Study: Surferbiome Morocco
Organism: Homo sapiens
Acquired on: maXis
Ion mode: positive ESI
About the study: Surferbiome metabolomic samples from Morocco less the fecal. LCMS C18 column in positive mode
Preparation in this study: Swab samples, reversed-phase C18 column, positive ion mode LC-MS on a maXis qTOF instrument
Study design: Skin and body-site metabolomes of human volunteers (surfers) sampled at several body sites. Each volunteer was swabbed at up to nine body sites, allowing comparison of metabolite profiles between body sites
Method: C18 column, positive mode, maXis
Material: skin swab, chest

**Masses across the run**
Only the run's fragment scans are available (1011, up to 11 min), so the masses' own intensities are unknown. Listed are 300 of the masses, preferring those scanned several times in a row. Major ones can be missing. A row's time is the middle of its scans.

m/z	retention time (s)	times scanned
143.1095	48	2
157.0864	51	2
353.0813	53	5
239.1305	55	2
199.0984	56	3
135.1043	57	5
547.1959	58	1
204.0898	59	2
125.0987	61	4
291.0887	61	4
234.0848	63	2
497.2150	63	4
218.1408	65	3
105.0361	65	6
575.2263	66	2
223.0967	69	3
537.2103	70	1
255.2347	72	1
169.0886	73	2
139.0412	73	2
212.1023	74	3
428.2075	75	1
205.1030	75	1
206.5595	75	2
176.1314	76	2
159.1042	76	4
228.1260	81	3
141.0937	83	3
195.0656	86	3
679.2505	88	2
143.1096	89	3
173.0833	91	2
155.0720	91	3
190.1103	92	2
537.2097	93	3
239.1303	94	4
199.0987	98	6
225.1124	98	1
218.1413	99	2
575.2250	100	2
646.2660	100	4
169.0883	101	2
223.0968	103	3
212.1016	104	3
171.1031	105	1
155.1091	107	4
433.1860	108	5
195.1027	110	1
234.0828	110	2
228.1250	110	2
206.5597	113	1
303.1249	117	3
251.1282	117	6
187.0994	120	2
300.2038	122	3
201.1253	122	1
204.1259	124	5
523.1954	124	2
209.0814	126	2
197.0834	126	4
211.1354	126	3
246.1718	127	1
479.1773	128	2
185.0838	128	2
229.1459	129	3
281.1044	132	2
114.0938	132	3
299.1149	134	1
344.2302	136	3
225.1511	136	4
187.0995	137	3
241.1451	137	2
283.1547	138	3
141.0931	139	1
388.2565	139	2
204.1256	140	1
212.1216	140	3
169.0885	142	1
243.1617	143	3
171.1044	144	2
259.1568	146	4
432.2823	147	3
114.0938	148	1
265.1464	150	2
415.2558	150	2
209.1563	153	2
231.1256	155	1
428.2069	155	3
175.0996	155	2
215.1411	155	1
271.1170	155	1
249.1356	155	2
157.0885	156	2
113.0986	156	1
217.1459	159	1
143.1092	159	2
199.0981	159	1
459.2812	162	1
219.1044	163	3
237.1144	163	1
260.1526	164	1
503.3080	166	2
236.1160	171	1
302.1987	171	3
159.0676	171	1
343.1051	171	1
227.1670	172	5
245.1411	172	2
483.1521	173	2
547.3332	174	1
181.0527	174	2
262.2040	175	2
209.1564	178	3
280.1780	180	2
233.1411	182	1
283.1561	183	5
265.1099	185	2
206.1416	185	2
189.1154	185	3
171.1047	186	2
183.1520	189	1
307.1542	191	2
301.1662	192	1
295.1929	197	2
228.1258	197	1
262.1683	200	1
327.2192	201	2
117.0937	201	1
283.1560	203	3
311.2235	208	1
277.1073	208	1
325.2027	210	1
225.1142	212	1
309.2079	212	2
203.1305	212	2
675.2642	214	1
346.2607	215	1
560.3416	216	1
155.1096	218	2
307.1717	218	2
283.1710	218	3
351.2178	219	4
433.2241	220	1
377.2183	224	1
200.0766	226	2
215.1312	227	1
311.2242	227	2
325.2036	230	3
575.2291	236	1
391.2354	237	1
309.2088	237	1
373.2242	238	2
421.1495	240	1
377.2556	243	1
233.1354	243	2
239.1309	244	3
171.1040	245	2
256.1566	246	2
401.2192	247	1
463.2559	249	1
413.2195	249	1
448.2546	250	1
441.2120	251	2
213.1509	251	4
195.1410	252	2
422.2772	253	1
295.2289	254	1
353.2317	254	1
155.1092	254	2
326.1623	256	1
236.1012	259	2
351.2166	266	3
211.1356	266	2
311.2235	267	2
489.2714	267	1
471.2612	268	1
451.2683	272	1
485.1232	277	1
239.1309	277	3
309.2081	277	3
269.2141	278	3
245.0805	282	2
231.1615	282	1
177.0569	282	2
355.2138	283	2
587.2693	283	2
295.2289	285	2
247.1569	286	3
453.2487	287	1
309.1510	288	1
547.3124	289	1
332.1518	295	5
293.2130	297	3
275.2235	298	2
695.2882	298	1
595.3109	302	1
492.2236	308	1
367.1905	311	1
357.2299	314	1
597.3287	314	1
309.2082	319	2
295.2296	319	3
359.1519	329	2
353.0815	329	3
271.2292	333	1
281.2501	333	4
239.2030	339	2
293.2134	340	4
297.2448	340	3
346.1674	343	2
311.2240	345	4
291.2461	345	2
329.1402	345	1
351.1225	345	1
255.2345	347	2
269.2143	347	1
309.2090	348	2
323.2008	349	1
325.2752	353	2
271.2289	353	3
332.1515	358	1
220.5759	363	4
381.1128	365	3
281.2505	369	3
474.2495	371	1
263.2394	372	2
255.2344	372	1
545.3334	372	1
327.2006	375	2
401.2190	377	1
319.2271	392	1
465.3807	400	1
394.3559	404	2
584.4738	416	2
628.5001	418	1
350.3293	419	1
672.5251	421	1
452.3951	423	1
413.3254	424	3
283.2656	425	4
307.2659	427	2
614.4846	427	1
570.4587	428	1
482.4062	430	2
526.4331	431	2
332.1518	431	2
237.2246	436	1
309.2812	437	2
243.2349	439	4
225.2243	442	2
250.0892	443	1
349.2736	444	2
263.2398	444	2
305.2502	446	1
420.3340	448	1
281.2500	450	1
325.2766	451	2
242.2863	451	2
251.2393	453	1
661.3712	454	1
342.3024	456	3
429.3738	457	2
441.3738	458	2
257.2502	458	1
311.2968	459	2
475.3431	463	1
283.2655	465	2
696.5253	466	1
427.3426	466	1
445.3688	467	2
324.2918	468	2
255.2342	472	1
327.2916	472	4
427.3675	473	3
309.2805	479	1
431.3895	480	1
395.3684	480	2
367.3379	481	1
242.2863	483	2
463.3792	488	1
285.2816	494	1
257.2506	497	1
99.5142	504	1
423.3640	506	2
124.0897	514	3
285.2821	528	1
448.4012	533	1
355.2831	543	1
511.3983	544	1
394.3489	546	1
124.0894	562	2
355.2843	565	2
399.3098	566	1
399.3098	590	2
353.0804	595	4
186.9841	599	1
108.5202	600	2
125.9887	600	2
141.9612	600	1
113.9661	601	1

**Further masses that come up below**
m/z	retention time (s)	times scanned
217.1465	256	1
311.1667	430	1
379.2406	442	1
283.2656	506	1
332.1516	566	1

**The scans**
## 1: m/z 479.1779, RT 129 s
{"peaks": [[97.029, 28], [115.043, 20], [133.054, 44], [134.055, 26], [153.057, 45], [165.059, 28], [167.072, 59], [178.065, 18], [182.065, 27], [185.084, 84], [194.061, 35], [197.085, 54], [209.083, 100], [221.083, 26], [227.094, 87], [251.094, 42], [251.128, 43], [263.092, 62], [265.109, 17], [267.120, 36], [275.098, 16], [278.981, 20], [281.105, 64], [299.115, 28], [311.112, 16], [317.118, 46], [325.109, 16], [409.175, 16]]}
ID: [M+H]+ of C20H30O13; a weak lead is Kelampayoside A, COc1cc(OC2OC(COC3OCC(O)(CO)C3O)C(O)C(O)C2O)cc(OC)c1OC or something close to it.
Chance of each structure for C20H30O13 [M+H]+:
Kelampayoside A, COc1cc(OC2OC(COC3OCC(O)(CO)C3O)C(O)C(O)C2O)cc(OC)c1OC, p=0.10
COc1cc(OC2OC(COC3OCC(O)C(O)C3O)C(O)C(O)C2O)cc(OC)c1OC, p=0.05
something else, p=0.85
Peak formulas, by exact mass:
409.175: C17H29O11+ (loss of C3H2O2)
311.112: C15H19O7+ (loss of C5H12O6)
299.115: C14H19O7+ (loss of C6H12O6)
281.105: C14H17O6+ (loss of C6H14O7)
275.098: C8H19O10+
265.109: C14H17O5+
263.092: C14H15O5+
251.128: C14H19O4+
251.094: C13H15O5+
227.094: C11H15O5+
221.083: C12H13O4+
209.083: C11H13O4+
185.084: C9H13O4+
167.072: C9H11O3+
153.057: C8H9O3+
97.029: C5H5O2+

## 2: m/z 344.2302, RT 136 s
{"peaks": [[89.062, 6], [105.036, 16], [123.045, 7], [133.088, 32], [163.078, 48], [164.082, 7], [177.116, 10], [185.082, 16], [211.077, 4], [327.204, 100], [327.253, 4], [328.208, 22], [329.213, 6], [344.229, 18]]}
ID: Best structure, with high confidence: heptaethylene glycol, OCCOCCOCCOCCOCCOCCOCCO (C14H30O8, [M+NH4]+).
Chance of each structure for C14H30O8 [M+NH4]+:
heptaethylene glycol, OCCOCCOCCOCCOCCOCCOCCO, p=0.90
something else, p=0.10
Peak formulas, by exact mass:
344.229: C14H34NO8+ precursor
327.204: C14H31O8+ (loss of NH3)
185.082: C9H13O4+
163.078: C10H11O2+
133.088: C6H13O3+
123.045: C7H7O2+
105.036: C7H5O+

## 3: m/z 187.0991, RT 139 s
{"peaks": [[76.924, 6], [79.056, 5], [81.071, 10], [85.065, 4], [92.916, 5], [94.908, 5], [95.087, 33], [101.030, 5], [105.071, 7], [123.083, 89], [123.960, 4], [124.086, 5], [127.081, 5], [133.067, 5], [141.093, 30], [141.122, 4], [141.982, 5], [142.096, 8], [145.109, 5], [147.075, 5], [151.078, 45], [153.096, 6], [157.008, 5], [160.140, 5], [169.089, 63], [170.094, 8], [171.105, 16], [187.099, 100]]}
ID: C9H15O4+; most likely C9H14O4 as [M+H]+. No structure assigned.
Peak formulas, by exact mass:
187.099: C9H15O4+ precursor
169.089: C9H13O3+ (loss of H2O)
151.078: C9H11O2+ (loss of 2 H2O)
141.093: C8H13O2+ (loss of CH2O2)
133.067: C9H9O+ (loss of 3 H2O)
123.083: C8H11O+ (loss of CH2O2 + H2O)
105.071: C8H9+
95.087: C7H11+ (loss of C2H4O4)
85.065: C5H9O+ (loss of C4H6O3)
81.071: C6H9+ (loss of C3H6O4)
79.056: C6H7+ (loss of C3H8O4)

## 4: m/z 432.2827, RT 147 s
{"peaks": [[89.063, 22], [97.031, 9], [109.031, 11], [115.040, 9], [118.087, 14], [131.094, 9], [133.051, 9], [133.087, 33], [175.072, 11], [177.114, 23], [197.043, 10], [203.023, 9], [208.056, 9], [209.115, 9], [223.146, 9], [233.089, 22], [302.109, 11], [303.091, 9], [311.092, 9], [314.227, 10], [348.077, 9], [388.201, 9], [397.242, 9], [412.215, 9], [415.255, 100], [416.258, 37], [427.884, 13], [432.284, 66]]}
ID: Likely Nonaethylene glycol, OCCOCCOCCOCCOCCOCCOCCOCCOCCO (C18H38O10, [M+NH4]+). This scan alone may not settle the call.
Chance of each structure for C18H38O10 [M+NH4]+:
Nonaethylene glycol, OCCOCCOCCOCCOCCOCCOCCOCCOCCO, p=0.79
something else, p=0.21
Peak formulas, by exact mass:
432.284: C18H42NO10+ precursor
415.255: C18H39O10+ (loss of NH3)
177.114: C8H17O4+
133.087: C6H13O3+
133.051: C5H9O4+
115.040: C5H7O3+
97.031: C5H5O2+

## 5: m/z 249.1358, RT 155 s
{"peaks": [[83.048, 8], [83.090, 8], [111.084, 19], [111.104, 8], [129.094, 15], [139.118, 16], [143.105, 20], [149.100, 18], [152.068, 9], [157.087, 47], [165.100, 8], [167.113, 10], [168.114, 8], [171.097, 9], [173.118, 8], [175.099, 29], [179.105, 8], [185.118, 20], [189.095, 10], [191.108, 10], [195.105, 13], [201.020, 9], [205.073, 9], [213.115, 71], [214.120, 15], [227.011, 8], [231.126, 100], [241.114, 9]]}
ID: Tentatively the lipid MG 8:1;O2 (C11H20O6, [M+H]+).
Peak formulas, by exact mass:
231.126: C11H19O5+ (loss of H2O)
213.115: C11H17O4+ (loss of 2 H2O)
205.073: C8H13O6+ (loss of C3H8)
195.105: C11H15O3+ (loss of 3 H2O)
185.118: C10H17O3+ (loss of CH2O2 + H2O)
175.099: C8H15O4+ (loss of C3H6O2)
173.118: C9H17O3+ (loss of C2H4O3)
157.087: C8H13O3+ (loss of C3H8O3)
129.094: C7H13O2+ (loss of C4H8O4)

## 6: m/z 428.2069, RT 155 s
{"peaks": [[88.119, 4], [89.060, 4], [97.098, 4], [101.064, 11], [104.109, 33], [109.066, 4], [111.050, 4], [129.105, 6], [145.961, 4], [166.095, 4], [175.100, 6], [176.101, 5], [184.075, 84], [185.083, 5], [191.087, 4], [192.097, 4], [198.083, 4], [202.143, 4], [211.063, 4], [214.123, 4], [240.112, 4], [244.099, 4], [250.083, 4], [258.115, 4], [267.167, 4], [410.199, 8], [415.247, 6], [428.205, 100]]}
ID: Tentatively the lipid LPC 9:1;O2 (C17H34NO9P, [M+H]+).
Peak formulas, by exact mass:
428.205: C17H35NO9P+ precursor
410.199: C17H33NO8P+ (loss of H2O)
258.115: C8H21NO6P+ (loss of C9H14O3)
244.099: C7H19NO6P+ (loss of C10H16O3)
211.063: C10H11O5+
191.087: C15H11+
185.083: C9H13O4+
184.075: C5H15NO4P+
109.066: C7H9O+
104.109: C5H14NO+
89.060: C4H9O2+

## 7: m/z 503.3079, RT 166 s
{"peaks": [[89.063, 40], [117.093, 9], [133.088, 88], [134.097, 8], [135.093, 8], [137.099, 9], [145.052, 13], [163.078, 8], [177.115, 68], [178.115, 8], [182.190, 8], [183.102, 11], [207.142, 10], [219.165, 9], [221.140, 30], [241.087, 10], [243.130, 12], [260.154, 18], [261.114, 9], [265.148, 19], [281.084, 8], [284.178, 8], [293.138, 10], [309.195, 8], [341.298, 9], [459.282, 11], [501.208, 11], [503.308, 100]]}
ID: Likely undecaethylene glycol, OCCOCCOCCOCCOCCOCCOCCOCCOCCOCCOCCO (C22H46O12, [M+H]+).
Chance of each structure for C22H46O12 [M+H]+:
undecaethylene glycol, OCCOCCOCCOCCOCCOCCOCCOCCOCCOCCOCCO, p=0.85
something else, p=0.15
Peak formulas, by exact mass:
503.308: C22H47O12+ precursor
459.282: C20H43O11+ (loss of C2H4O)
309.195: C14H29O7+ (loss of C8H18O5)
265.148: C15H21O4+
261.114: C15H17O4+
241.087: C15H13O3+
221.140: C10H21O5+
183.102: C10H15O3+
177.115: C8H17O4+
163.078: C10H11O2+
145.052: C6H9O4+
137.099: C9H13O+
133.088: C6H13O3+
117.093: C6H13O2+

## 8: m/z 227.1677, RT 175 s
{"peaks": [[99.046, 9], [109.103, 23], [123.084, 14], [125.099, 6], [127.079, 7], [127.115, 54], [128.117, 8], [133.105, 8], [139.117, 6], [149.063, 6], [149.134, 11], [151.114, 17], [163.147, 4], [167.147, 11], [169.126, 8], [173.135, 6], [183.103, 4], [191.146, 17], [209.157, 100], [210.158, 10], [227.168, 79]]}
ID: C13H23O3+; most likely C13H22O3 as [M+H]+. No structure assigned.
Peak formulas, by exact mass:
227.168: C13H23O3+ precursor
209.157: C13H21O2+ (loss of H2O)
191.146: C13H19O+ (loss of 2 H2O)
183.103: C10H15O3+ (loss of C3H8)
173.135: C13H17+ (loss of 3 H2O)
151.114: C10H15O+ (loss of C3H8O2)
149.134: C11H17+ (loss of C2H6O3)
125.099: C8H13O+ (loss of C5H10O2)
109.103: C8H13+ (loss of C5H10O3)
99.046: C5H7O2+ (loss of C8H16O)

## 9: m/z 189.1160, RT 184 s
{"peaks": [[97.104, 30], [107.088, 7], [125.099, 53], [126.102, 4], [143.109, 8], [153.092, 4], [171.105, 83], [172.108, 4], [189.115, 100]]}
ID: Likely Azelaic acid, O=C(O)CCCCCCCC(=O)O (C9H16O4, [M+H]+).

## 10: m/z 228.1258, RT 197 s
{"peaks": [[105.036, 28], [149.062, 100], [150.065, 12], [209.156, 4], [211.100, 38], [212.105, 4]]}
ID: Likely 2-(2-Hydroxyethoxy)ethyl benzoate, O=C(OCCOCCO)c1ccccc1 (C11H14O4, [M+NH4]+). Likely class: Benzene and substituted derivatives.
Chance of each structure for C11H14O4 [M+NH4]+:
2-(2-Hydroxyethoxy)ethyl benzoate, O=C(OCCOCCO)c1ccccc1, p=0.79
something else, p=0.21
Peak formulas, by exact mass:
211.100: C11H15O4+ (loss of NH3)
149.062: C9H9O2+

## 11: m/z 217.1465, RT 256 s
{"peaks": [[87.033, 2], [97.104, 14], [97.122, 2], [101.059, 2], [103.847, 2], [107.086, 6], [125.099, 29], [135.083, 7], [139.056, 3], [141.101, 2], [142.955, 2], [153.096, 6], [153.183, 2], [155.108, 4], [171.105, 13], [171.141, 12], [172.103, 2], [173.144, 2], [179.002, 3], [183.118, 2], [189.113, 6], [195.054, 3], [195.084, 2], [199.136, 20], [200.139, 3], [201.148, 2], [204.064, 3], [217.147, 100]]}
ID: Tentatively azelaic acid monoethyl ester, CCOC(=O)CCCCCCCC(=O)O (C11H20O4, [M+H]+).
Chance of each structure for C11H20O4 [M+H]+:
azelaic acid monoethyl ester, CCOC(=O)CCCCCCCC(=O)O, p=0.51
Undecanedioic acid, O=C(O)CCCCCCCCCC(=O)O, p=0.03
something else, p=0.46
Peak formulas, by exact mass:
217.147: C11H21O4+ precursor
199.136: C11H19O3+ (loss of H2O)
189.113: C9H17O4+ (loss of C2H4)
171.141: C10H19O2+ (loss of CH2O2)
155.108: C9H15O2+ (loss of C2H6O2)
135.083: C9H11O+
125.099: C8H13O+ (loss of C3H8O3)
107.086: C8H11+
97.104: C7H13+ (loss of C4H8O4)

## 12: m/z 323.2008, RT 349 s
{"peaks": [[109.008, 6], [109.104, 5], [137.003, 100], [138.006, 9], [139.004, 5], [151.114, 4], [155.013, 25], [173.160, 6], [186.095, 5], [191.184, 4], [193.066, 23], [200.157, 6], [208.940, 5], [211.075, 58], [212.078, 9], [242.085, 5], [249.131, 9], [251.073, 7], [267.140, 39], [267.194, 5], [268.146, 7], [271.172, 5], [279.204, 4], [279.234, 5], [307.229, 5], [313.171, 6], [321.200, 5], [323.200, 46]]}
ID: Tentatively butyl 3-dibutoxyphosphorylpropanoate, CCCCOC(=O)CCP(=O)(OCCCC)OCCCC (C15H31O5P, [M+H]+). Likely class: Organic phosphonic acids and derivatives. This scan alone may not settle the call.
Chance of each structure for C15H31O5P [M+H]+:
butyl 3-dibutoxyphosphorylpropanoate, CCCCOC(=O)CCP(=O)(OCCCC)OCCCC, p=0.68
something else, p=0.32
Peak formulas, by exact mass:
323.200: C15H32O5P+ precursor
271.172: C11H28O5P+ (loss of C4H4)
267.140: C11H24O5P+ (loss of C4H8)
211.075: C7H16O5P+ (loss of C8H16)
151.114: C10H15O+
137.003: C3H6O4P+ (loss of C12H26O)

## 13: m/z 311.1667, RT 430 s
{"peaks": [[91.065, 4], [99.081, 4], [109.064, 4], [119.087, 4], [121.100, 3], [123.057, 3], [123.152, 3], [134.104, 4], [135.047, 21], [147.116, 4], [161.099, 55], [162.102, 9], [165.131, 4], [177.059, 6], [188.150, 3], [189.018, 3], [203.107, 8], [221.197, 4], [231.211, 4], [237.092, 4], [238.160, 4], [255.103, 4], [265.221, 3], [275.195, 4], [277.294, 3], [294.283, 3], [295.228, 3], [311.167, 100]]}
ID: Tentatively Avobenzone, COc1ccc(C(=O)CC(=O)c2ccc(C(C)(C)C)cc2)cc1 (C20H22O3, [M+H]+). Likely class: Linear 1,3-diarylpropanoids.
Chance of each structure for C20H22O3 [M+H]+:
Avobenzone, COc1ccc(C(=O)CC(=O)c2ccc(C(C)(C)C)cc2)cc1, p=0.62
COc1ccc(C(O)=CC(=O)c2ccc(C(C)(C)C)cc2)cc1, p=0.03
something else, p=0.35
Peak formulas, by exact mass:
311.167: C20H23O3+ precursor
255.103: C16H15O3+ (loss of C4H8)
237.092: C16H13O2+ (loss of C4H10O)
203.107: C13H15O2+ (loss of C7H8O)
161.099: C11H13O+ (loss of C9H10O2)
119.087: C9H11+ (loss of C11H12O3)
109.064: C7H9O+
99.081: C6H11O+

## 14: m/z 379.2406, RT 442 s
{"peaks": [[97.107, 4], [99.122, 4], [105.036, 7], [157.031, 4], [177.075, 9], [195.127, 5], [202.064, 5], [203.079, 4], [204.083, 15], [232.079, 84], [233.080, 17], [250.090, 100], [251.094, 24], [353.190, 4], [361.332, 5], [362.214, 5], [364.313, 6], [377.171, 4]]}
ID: Tentatively Octocrylene, CCCCC(CC)COC(=O)C(C#N)=C(c1ccccc1)c1ccccc1 (C24H27NO2, [M+NH4]+).

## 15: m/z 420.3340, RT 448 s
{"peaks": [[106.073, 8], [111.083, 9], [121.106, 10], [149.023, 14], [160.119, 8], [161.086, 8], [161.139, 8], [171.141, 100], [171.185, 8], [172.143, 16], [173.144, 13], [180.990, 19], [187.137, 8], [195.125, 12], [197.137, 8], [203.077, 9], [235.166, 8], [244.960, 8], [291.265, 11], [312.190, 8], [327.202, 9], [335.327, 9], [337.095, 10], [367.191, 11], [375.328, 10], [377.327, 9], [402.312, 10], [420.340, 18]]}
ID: [M+NH4]+ of C22H42O6; a weak lead is Triethylene glycol bis(2-ethylhexanoate), CCCCC(CC)C(=O)OCCOCCOCCOC(=O)C(CC)CCCC or something close to it. This scan alone may not settle the call.
Chance of each structure for C22H42O6 [M+NH4]+:
Triethylene glycol bis(2-ethylhexanoate), CCCCC(CC)C(=O)OCCOCCOCCOC(=O)C(CC)CCCC, p=0.27
something else, p=0.73
Peak formulas, by exact mass:
420.340: C22H46NO6+ precursor
377.327: C21H45O5+ (loss of HNCO)
195.125: C8H19O5+
171.141: C10H19O2+
111.083: C7H11O+

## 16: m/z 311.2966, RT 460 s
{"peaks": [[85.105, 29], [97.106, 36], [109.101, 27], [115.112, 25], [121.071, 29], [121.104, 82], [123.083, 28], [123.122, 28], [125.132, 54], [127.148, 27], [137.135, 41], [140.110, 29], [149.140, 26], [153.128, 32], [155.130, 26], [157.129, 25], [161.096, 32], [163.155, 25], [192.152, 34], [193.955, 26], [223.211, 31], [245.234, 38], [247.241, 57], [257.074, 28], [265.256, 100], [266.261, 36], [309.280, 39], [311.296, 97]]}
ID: Tentatively the lipid FA 18:1 ethyl ester (C20H38O2, [M+H]+).

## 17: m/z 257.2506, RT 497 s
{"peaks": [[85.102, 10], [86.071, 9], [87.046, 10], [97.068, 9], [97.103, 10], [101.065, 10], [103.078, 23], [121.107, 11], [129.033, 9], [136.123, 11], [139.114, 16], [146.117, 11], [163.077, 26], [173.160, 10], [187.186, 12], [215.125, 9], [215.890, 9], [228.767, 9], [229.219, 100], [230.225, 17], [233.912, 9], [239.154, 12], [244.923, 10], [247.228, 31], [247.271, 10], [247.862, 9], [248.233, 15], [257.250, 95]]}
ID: [M+H]+ of C16H32O2; a weak lead is Ethyl myristate, CCCCCCCCCCCCCC(=O)OCC or something close to it.

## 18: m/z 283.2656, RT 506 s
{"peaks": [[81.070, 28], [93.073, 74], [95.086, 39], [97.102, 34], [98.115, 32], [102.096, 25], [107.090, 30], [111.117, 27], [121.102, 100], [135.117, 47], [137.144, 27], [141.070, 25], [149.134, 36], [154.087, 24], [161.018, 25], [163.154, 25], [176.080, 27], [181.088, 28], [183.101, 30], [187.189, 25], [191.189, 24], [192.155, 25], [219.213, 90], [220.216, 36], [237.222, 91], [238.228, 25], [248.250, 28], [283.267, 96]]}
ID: Probably FA 16:1 ethyl ester, C18H34O2, as [M+H]+.

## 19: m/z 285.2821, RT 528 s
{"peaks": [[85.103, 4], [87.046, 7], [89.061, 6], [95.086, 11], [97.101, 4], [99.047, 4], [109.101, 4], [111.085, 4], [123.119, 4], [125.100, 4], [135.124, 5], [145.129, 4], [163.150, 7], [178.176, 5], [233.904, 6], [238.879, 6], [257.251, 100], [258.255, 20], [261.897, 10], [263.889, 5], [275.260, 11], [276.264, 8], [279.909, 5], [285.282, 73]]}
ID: [M+H]+ of C18H36O2; a weak lead is ethyl hexadecanoate, CCCCCCCCCCCCCCCC(=O)OCC or something close to it. Likely class: Fatty Acyls.
Peak formulas, by exact mass:
285.282: C18H37O2+ precursor
257.251: C16H33O2+ (loss of C2H4)
123.119: C9H15+
109.101: C8H13+
97.101: C7H13+ (loss of C11H24O2)
95.086: C7H11+
87.046: C4H7O2+ (loss of C14H30)
85.103: C6H13+

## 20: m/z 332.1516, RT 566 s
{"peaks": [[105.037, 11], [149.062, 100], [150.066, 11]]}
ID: Tentatively Diethylene glycol dibenzoate, O=C(OCCOCCOC(=O)c1ccccc1)c1ccccc1 (C18H18O5, [M+NH4]+). This scan alone may not settle the call.
Chance of each structure for C18H18O5 [M+NH4]+:
Diethylene glycol dibenzoate, O=C(OCCOCCOC(=O)c1ccccc1)c1ccccc1, p=0.69
something else, p=0.31
Peak formulas, by exact mass:
149.062: C9H9O2+ (loss of C9H13NO3)

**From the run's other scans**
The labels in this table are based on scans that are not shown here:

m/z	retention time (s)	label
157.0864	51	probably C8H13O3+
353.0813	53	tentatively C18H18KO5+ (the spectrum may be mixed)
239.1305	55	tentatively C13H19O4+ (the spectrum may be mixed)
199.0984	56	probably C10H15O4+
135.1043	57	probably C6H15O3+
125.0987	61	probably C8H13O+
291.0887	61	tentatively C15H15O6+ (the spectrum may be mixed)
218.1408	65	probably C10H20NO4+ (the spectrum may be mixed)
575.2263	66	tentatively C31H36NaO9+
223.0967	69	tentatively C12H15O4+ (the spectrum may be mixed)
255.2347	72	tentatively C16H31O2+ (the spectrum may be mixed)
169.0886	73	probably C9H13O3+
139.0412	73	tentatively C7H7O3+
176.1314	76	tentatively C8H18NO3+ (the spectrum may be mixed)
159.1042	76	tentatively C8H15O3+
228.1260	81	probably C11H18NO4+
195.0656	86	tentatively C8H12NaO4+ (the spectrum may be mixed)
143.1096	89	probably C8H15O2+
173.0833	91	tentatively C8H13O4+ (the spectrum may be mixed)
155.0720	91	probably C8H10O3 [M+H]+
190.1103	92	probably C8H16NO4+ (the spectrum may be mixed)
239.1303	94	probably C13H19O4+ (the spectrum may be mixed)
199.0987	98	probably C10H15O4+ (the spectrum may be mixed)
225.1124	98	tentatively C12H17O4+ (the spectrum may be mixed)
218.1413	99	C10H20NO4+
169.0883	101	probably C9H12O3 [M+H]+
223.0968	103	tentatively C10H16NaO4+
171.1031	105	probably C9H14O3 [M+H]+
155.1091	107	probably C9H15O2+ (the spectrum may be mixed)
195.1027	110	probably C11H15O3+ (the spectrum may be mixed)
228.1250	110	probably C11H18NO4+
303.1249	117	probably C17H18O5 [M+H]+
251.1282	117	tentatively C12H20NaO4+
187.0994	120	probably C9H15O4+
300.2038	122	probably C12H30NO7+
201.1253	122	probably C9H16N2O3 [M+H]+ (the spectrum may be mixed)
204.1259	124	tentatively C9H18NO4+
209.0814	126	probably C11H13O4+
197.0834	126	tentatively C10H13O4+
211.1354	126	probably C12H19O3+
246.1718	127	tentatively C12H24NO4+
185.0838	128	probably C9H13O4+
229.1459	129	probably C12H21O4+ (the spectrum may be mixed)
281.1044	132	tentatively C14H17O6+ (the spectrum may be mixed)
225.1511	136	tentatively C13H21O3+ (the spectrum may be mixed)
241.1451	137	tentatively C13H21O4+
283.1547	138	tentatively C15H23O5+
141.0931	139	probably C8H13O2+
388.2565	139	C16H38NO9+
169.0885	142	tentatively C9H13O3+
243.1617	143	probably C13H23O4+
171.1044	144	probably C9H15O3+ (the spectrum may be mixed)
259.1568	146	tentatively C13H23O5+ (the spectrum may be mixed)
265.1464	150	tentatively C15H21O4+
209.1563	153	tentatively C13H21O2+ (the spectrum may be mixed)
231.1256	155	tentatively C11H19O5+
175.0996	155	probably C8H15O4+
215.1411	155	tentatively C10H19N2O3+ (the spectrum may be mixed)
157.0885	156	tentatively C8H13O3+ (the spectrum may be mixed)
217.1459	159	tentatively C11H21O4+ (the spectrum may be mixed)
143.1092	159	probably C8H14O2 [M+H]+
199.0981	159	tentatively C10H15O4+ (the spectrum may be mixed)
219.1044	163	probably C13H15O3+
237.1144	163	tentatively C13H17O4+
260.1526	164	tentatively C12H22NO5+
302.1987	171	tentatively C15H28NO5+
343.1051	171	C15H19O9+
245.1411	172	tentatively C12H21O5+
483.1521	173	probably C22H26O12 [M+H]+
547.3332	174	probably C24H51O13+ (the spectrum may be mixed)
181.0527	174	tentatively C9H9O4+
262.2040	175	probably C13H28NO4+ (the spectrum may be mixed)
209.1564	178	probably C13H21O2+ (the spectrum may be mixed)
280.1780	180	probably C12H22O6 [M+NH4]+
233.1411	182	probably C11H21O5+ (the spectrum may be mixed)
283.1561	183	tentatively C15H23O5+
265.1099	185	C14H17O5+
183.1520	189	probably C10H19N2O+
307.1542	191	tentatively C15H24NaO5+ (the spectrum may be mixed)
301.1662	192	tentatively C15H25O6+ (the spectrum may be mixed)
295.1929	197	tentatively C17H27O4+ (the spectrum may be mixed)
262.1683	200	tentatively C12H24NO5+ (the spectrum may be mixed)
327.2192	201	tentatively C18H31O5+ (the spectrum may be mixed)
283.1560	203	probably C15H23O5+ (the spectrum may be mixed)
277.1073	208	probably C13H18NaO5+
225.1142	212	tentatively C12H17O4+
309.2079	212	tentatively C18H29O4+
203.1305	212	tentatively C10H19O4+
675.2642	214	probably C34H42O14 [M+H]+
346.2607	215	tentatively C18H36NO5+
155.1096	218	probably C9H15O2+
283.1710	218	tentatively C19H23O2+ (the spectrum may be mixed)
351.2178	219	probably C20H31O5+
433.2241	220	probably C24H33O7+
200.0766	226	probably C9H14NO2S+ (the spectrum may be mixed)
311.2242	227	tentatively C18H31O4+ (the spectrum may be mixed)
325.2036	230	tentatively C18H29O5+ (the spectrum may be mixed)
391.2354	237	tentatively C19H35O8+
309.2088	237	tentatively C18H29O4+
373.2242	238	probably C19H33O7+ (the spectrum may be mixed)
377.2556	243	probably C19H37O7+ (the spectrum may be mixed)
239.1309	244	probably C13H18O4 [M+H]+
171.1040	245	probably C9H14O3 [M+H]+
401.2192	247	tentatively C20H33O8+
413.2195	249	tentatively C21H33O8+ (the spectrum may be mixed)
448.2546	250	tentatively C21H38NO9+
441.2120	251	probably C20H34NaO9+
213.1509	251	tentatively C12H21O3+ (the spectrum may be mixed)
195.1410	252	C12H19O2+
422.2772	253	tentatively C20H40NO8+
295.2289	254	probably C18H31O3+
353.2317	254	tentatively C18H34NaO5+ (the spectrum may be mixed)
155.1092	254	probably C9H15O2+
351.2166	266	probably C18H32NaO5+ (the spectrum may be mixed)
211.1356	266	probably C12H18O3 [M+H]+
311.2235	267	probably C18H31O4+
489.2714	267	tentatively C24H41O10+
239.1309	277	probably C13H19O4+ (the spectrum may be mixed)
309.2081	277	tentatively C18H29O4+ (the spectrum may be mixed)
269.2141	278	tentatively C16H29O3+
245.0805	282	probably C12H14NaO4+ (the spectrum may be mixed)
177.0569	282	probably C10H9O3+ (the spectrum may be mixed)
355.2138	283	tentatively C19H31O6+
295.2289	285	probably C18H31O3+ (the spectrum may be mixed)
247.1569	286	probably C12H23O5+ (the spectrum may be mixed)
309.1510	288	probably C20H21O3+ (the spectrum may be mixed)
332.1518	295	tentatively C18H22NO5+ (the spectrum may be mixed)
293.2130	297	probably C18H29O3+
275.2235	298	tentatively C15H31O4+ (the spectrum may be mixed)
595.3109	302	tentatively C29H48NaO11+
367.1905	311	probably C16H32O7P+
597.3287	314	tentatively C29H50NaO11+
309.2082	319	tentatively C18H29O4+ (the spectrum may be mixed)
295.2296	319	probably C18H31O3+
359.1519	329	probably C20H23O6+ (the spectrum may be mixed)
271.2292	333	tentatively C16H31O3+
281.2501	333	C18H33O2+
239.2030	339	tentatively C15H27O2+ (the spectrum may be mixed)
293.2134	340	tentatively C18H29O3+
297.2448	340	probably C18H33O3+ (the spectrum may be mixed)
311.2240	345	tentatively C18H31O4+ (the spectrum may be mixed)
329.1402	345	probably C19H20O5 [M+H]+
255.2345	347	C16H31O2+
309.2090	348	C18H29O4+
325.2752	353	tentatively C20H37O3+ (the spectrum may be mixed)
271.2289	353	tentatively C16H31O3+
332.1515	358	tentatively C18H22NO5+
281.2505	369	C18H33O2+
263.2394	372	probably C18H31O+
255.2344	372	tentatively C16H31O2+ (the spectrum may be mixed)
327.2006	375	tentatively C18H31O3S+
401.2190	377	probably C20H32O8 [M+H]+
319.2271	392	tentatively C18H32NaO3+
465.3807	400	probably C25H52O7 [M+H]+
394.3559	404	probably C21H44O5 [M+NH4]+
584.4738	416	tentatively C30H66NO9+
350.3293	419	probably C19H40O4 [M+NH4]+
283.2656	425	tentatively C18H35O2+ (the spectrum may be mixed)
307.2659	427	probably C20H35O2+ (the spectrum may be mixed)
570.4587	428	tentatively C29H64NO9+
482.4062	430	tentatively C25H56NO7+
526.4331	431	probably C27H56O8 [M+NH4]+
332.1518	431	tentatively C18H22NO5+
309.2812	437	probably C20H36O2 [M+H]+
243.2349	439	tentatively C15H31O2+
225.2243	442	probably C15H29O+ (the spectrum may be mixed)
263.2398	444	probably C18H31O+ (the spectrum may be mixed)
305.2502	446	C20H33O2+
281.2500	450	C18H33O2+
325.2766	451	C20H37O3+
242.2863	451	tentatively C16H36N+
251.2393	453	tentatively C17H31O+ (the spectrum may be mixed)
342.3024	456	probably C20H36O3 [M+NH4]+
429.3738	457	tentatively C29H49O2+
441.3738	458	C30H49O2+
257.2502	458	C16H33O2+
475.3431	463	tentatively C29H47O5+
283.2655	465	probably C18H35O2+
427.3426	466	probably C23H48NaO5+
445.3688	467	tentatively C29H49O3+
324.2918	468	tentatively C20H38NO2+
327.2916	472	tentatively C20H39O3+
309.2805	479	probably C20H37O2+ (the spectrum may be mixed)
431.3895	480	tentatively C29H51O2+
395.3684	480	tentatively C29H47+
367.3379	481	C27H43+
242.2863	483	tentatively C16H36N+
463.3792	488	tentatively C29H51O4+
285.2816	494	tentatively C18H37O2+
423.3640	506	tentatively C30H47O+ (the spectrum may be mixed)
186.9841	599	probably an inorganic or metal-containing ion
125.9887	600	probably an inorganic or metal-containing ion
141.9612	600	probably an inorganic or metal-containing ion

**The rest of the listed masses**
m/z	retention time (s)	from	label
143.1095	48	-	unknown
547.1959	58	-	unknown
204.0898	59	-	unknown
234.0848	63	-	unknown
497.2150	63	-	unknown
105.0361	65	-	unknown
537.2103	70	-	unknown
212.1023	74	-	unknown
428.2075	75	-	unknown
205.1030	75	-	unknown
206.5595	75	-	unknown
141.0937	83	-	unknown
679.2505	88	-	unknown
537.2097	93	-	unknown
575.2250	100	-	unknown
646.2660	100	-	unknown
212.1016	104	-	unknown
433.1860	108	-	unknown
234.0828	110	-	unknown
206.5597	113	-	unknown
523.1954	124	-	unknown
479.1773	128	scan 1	tentatively Kelampayoside A or an isomer, C20H30O13 [M+H]+
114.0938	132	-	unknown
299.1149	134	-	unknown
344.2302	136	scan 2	heptaethylene glycol, C14H30O8 [M+NH4]+, usually a lab contaminant
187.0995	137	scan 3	probably C9H14O4 [M+H]+
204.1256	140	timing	probably [M+NH4]+ of the molecule that gives 187.0995 (C9H14O4)
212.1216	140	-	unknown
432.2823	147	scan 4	likely Nonaethylene glycol, C18H38O10 [M+NH4]+, usually a lab contaminant
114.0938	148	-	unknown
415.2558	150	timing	probably [M+H]+ of the molecule that gives 432.2823 (likely Nonaethylene glycol), usually a lab contaminant
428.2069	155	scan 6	tentatively LPC 9:1;O2, C17H34NO9P [M+H]+
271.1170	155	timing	probably [M+Na]+ of the molecule that gives 249.1356 (tentatively MG 8:1;O2)
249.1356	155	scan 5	tentatively MG 8:1;O2, C11H20O6 [M+H]+
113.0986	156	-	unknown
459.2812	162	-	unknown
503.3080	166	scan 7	likely undecaethylene glycol, C22H46O12 [M+H]+, usually a lab contaminant
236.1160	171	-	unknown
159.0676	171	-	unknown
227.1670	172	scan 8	probably C13H22O3 [M+H]+
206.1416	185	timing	probably [M+NH4]+ of the molecule that gives 189.1154 (likely Azelaic acid)
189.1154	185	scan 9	likely Azelaic acid, C9H16O4 [M+H]+
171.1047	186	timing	probably [M+H-H2O]+ of the molecule that gives 189.1154 (likely Azelaic acid)
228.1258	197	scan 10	likely 2-(2-Hydroxyethoxy)ethyl benzoate, C11H14O4 [M+NH4]+, usually a lab contaminant
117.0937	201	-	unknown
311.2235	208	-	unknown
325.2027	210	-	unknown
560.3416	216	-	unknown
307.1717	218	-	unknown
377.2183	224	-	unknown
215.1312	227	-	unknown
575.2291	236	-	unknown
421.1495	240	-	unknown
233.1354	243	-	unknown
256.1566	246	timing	probably [M+NH4]+ of the molecule that gives 239.1309 (C13H18O4)
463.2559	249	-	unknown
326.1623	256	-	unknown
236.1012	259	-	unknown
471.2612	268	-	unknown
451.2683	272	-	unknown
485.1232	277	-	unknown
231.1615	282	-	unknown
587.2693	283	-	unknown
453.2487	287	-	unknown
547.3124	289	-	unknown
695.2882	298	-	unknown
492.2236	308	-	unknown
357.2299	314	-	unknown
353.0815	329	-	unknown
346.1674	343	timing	probably [M+NH4]+ of the molecule that gives 329.1402 (C19H20O5)
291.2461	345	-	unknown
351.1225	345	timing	probably [M+Na]+ of the molecule that gives 329.1402 (C19H20O5)
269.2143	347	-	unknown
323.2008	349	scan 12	tentatively butyl 3-dibutoxyphosphorylpropanoate, C15H31O5P [M+H]+, usually a lab contaminant
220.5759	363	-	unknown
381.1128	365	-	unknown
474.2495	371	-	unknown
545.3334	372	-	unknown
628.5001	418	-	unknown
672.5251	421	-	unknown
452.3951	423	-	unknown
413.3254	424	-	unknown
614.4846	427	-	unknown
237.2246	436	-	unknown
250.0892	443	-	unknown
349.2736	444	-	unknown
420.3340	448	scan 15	tentatively Triethylene glycol bis(2-ethylhexanoate) or an isomer, C22H42O6 [M+NH4]+, usually a lab contaminant
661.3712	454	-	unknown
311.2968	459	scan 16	tentatively FA 18:1 ethyl ester, C20H38O2 [M+H]+
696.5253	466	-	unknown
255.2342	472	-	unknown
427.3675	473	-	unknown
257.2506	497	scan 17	tentatively Ethyl myristate or an isomer, C16H32O2 [M+H]+
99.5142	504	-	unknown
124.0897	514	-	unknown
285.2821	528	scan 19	tentatively ethyl hexadecanoate or an isomer, C18H36O2 [M+H]+
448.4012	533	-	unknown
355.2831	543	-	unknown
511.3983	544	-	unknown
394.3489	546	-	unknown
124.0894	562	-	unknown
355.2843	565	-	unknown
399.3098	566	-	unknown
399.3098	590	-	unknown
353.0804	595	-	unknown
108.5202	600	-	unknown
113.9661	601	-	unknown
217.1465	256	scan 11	tentatively azelaic acid monoethyl ester, C11H20O4 [M+H]+
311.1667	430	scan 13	tentatively Avobenzone, C20H22O3 [M+H]+
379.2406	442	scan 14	tentatively Octocrylene, C24H27NO2 [M+NH4]+, usually a lab contaminant
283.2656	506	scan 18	likely FA 16:1 ethyl ester, C18H34O2 [M+H]+
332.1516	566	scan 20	tentatively Diethylene glycol dibenzoate, C18H18O5 [M+NH4]+, usually a lab contaminant

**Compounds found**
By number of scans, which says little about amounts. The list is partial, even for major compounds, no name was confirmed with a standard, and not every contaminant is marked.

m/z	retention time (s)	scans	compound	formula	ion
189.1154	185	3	likely Azelaic acid	C9H16O4	[M+H]+
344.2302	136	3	heptaethylene glycol, usually a lab contaminant	C14H30O8	[M+NH4]+
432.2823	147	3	likely Nonaethylene glycol, usually a lab contaminant	C18H38O10	[M+NH4]+
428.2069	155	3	tentatively LPC 9:1;O2	C17H34NO9P	[M+H]+
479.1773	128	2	tentatively Kelampayoside A or an isomer	C20H30O13	[M+H]+
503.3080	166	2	likely undecaethylene glycol, usually a lab contaminant	C22H46O12	[M+H]+
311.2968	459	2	tentatively FA 18:1 ethyl ester	C20H38O2	[M+H]+
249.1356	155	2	tentatively MG 8:1;O2	C11H20O6	[M+H]+
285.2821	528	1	tentatively ethyl hexadecanoate or an isomer	C18H36O2	[M+H]+
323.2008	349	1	tentatively butyl 3-dibutoxyphosphorylpropanoate, usually a lab contaminant	C15H31O5P	[M+H]+
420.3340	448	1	tentatively Triethylene glycol bis(2-ethylhexanoate) or an isomer, usually a lab contaminant	C22H42O6	[M+NH4]+
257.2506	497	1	tentatively Ethyl myristate or an isomer	C16H32O2	[M+H]+
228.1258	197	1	likely 2-(2-Hydroxyethoxy)ethyl benzoate, usually a lab contaminant	C11H14O4	[M+NH4]+
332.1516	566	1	tentatively Diethylene glycol dibenzoate, usually a lab contaminant	C18H18O5	[M+NH4]+
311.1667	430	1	tentatively Avobenzone	C20H22O3	[M+H]+
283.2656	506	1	likely FA 16:1 ethyl ester	C18H34O2	[M+H]+
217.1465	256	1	tentatively azelaic acid monoethyl ester	C11H20O4	[M+H]+
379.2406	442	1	tentatively Octocrylene, usually a lab contaminant	C24H27NO2	[M+NH4]+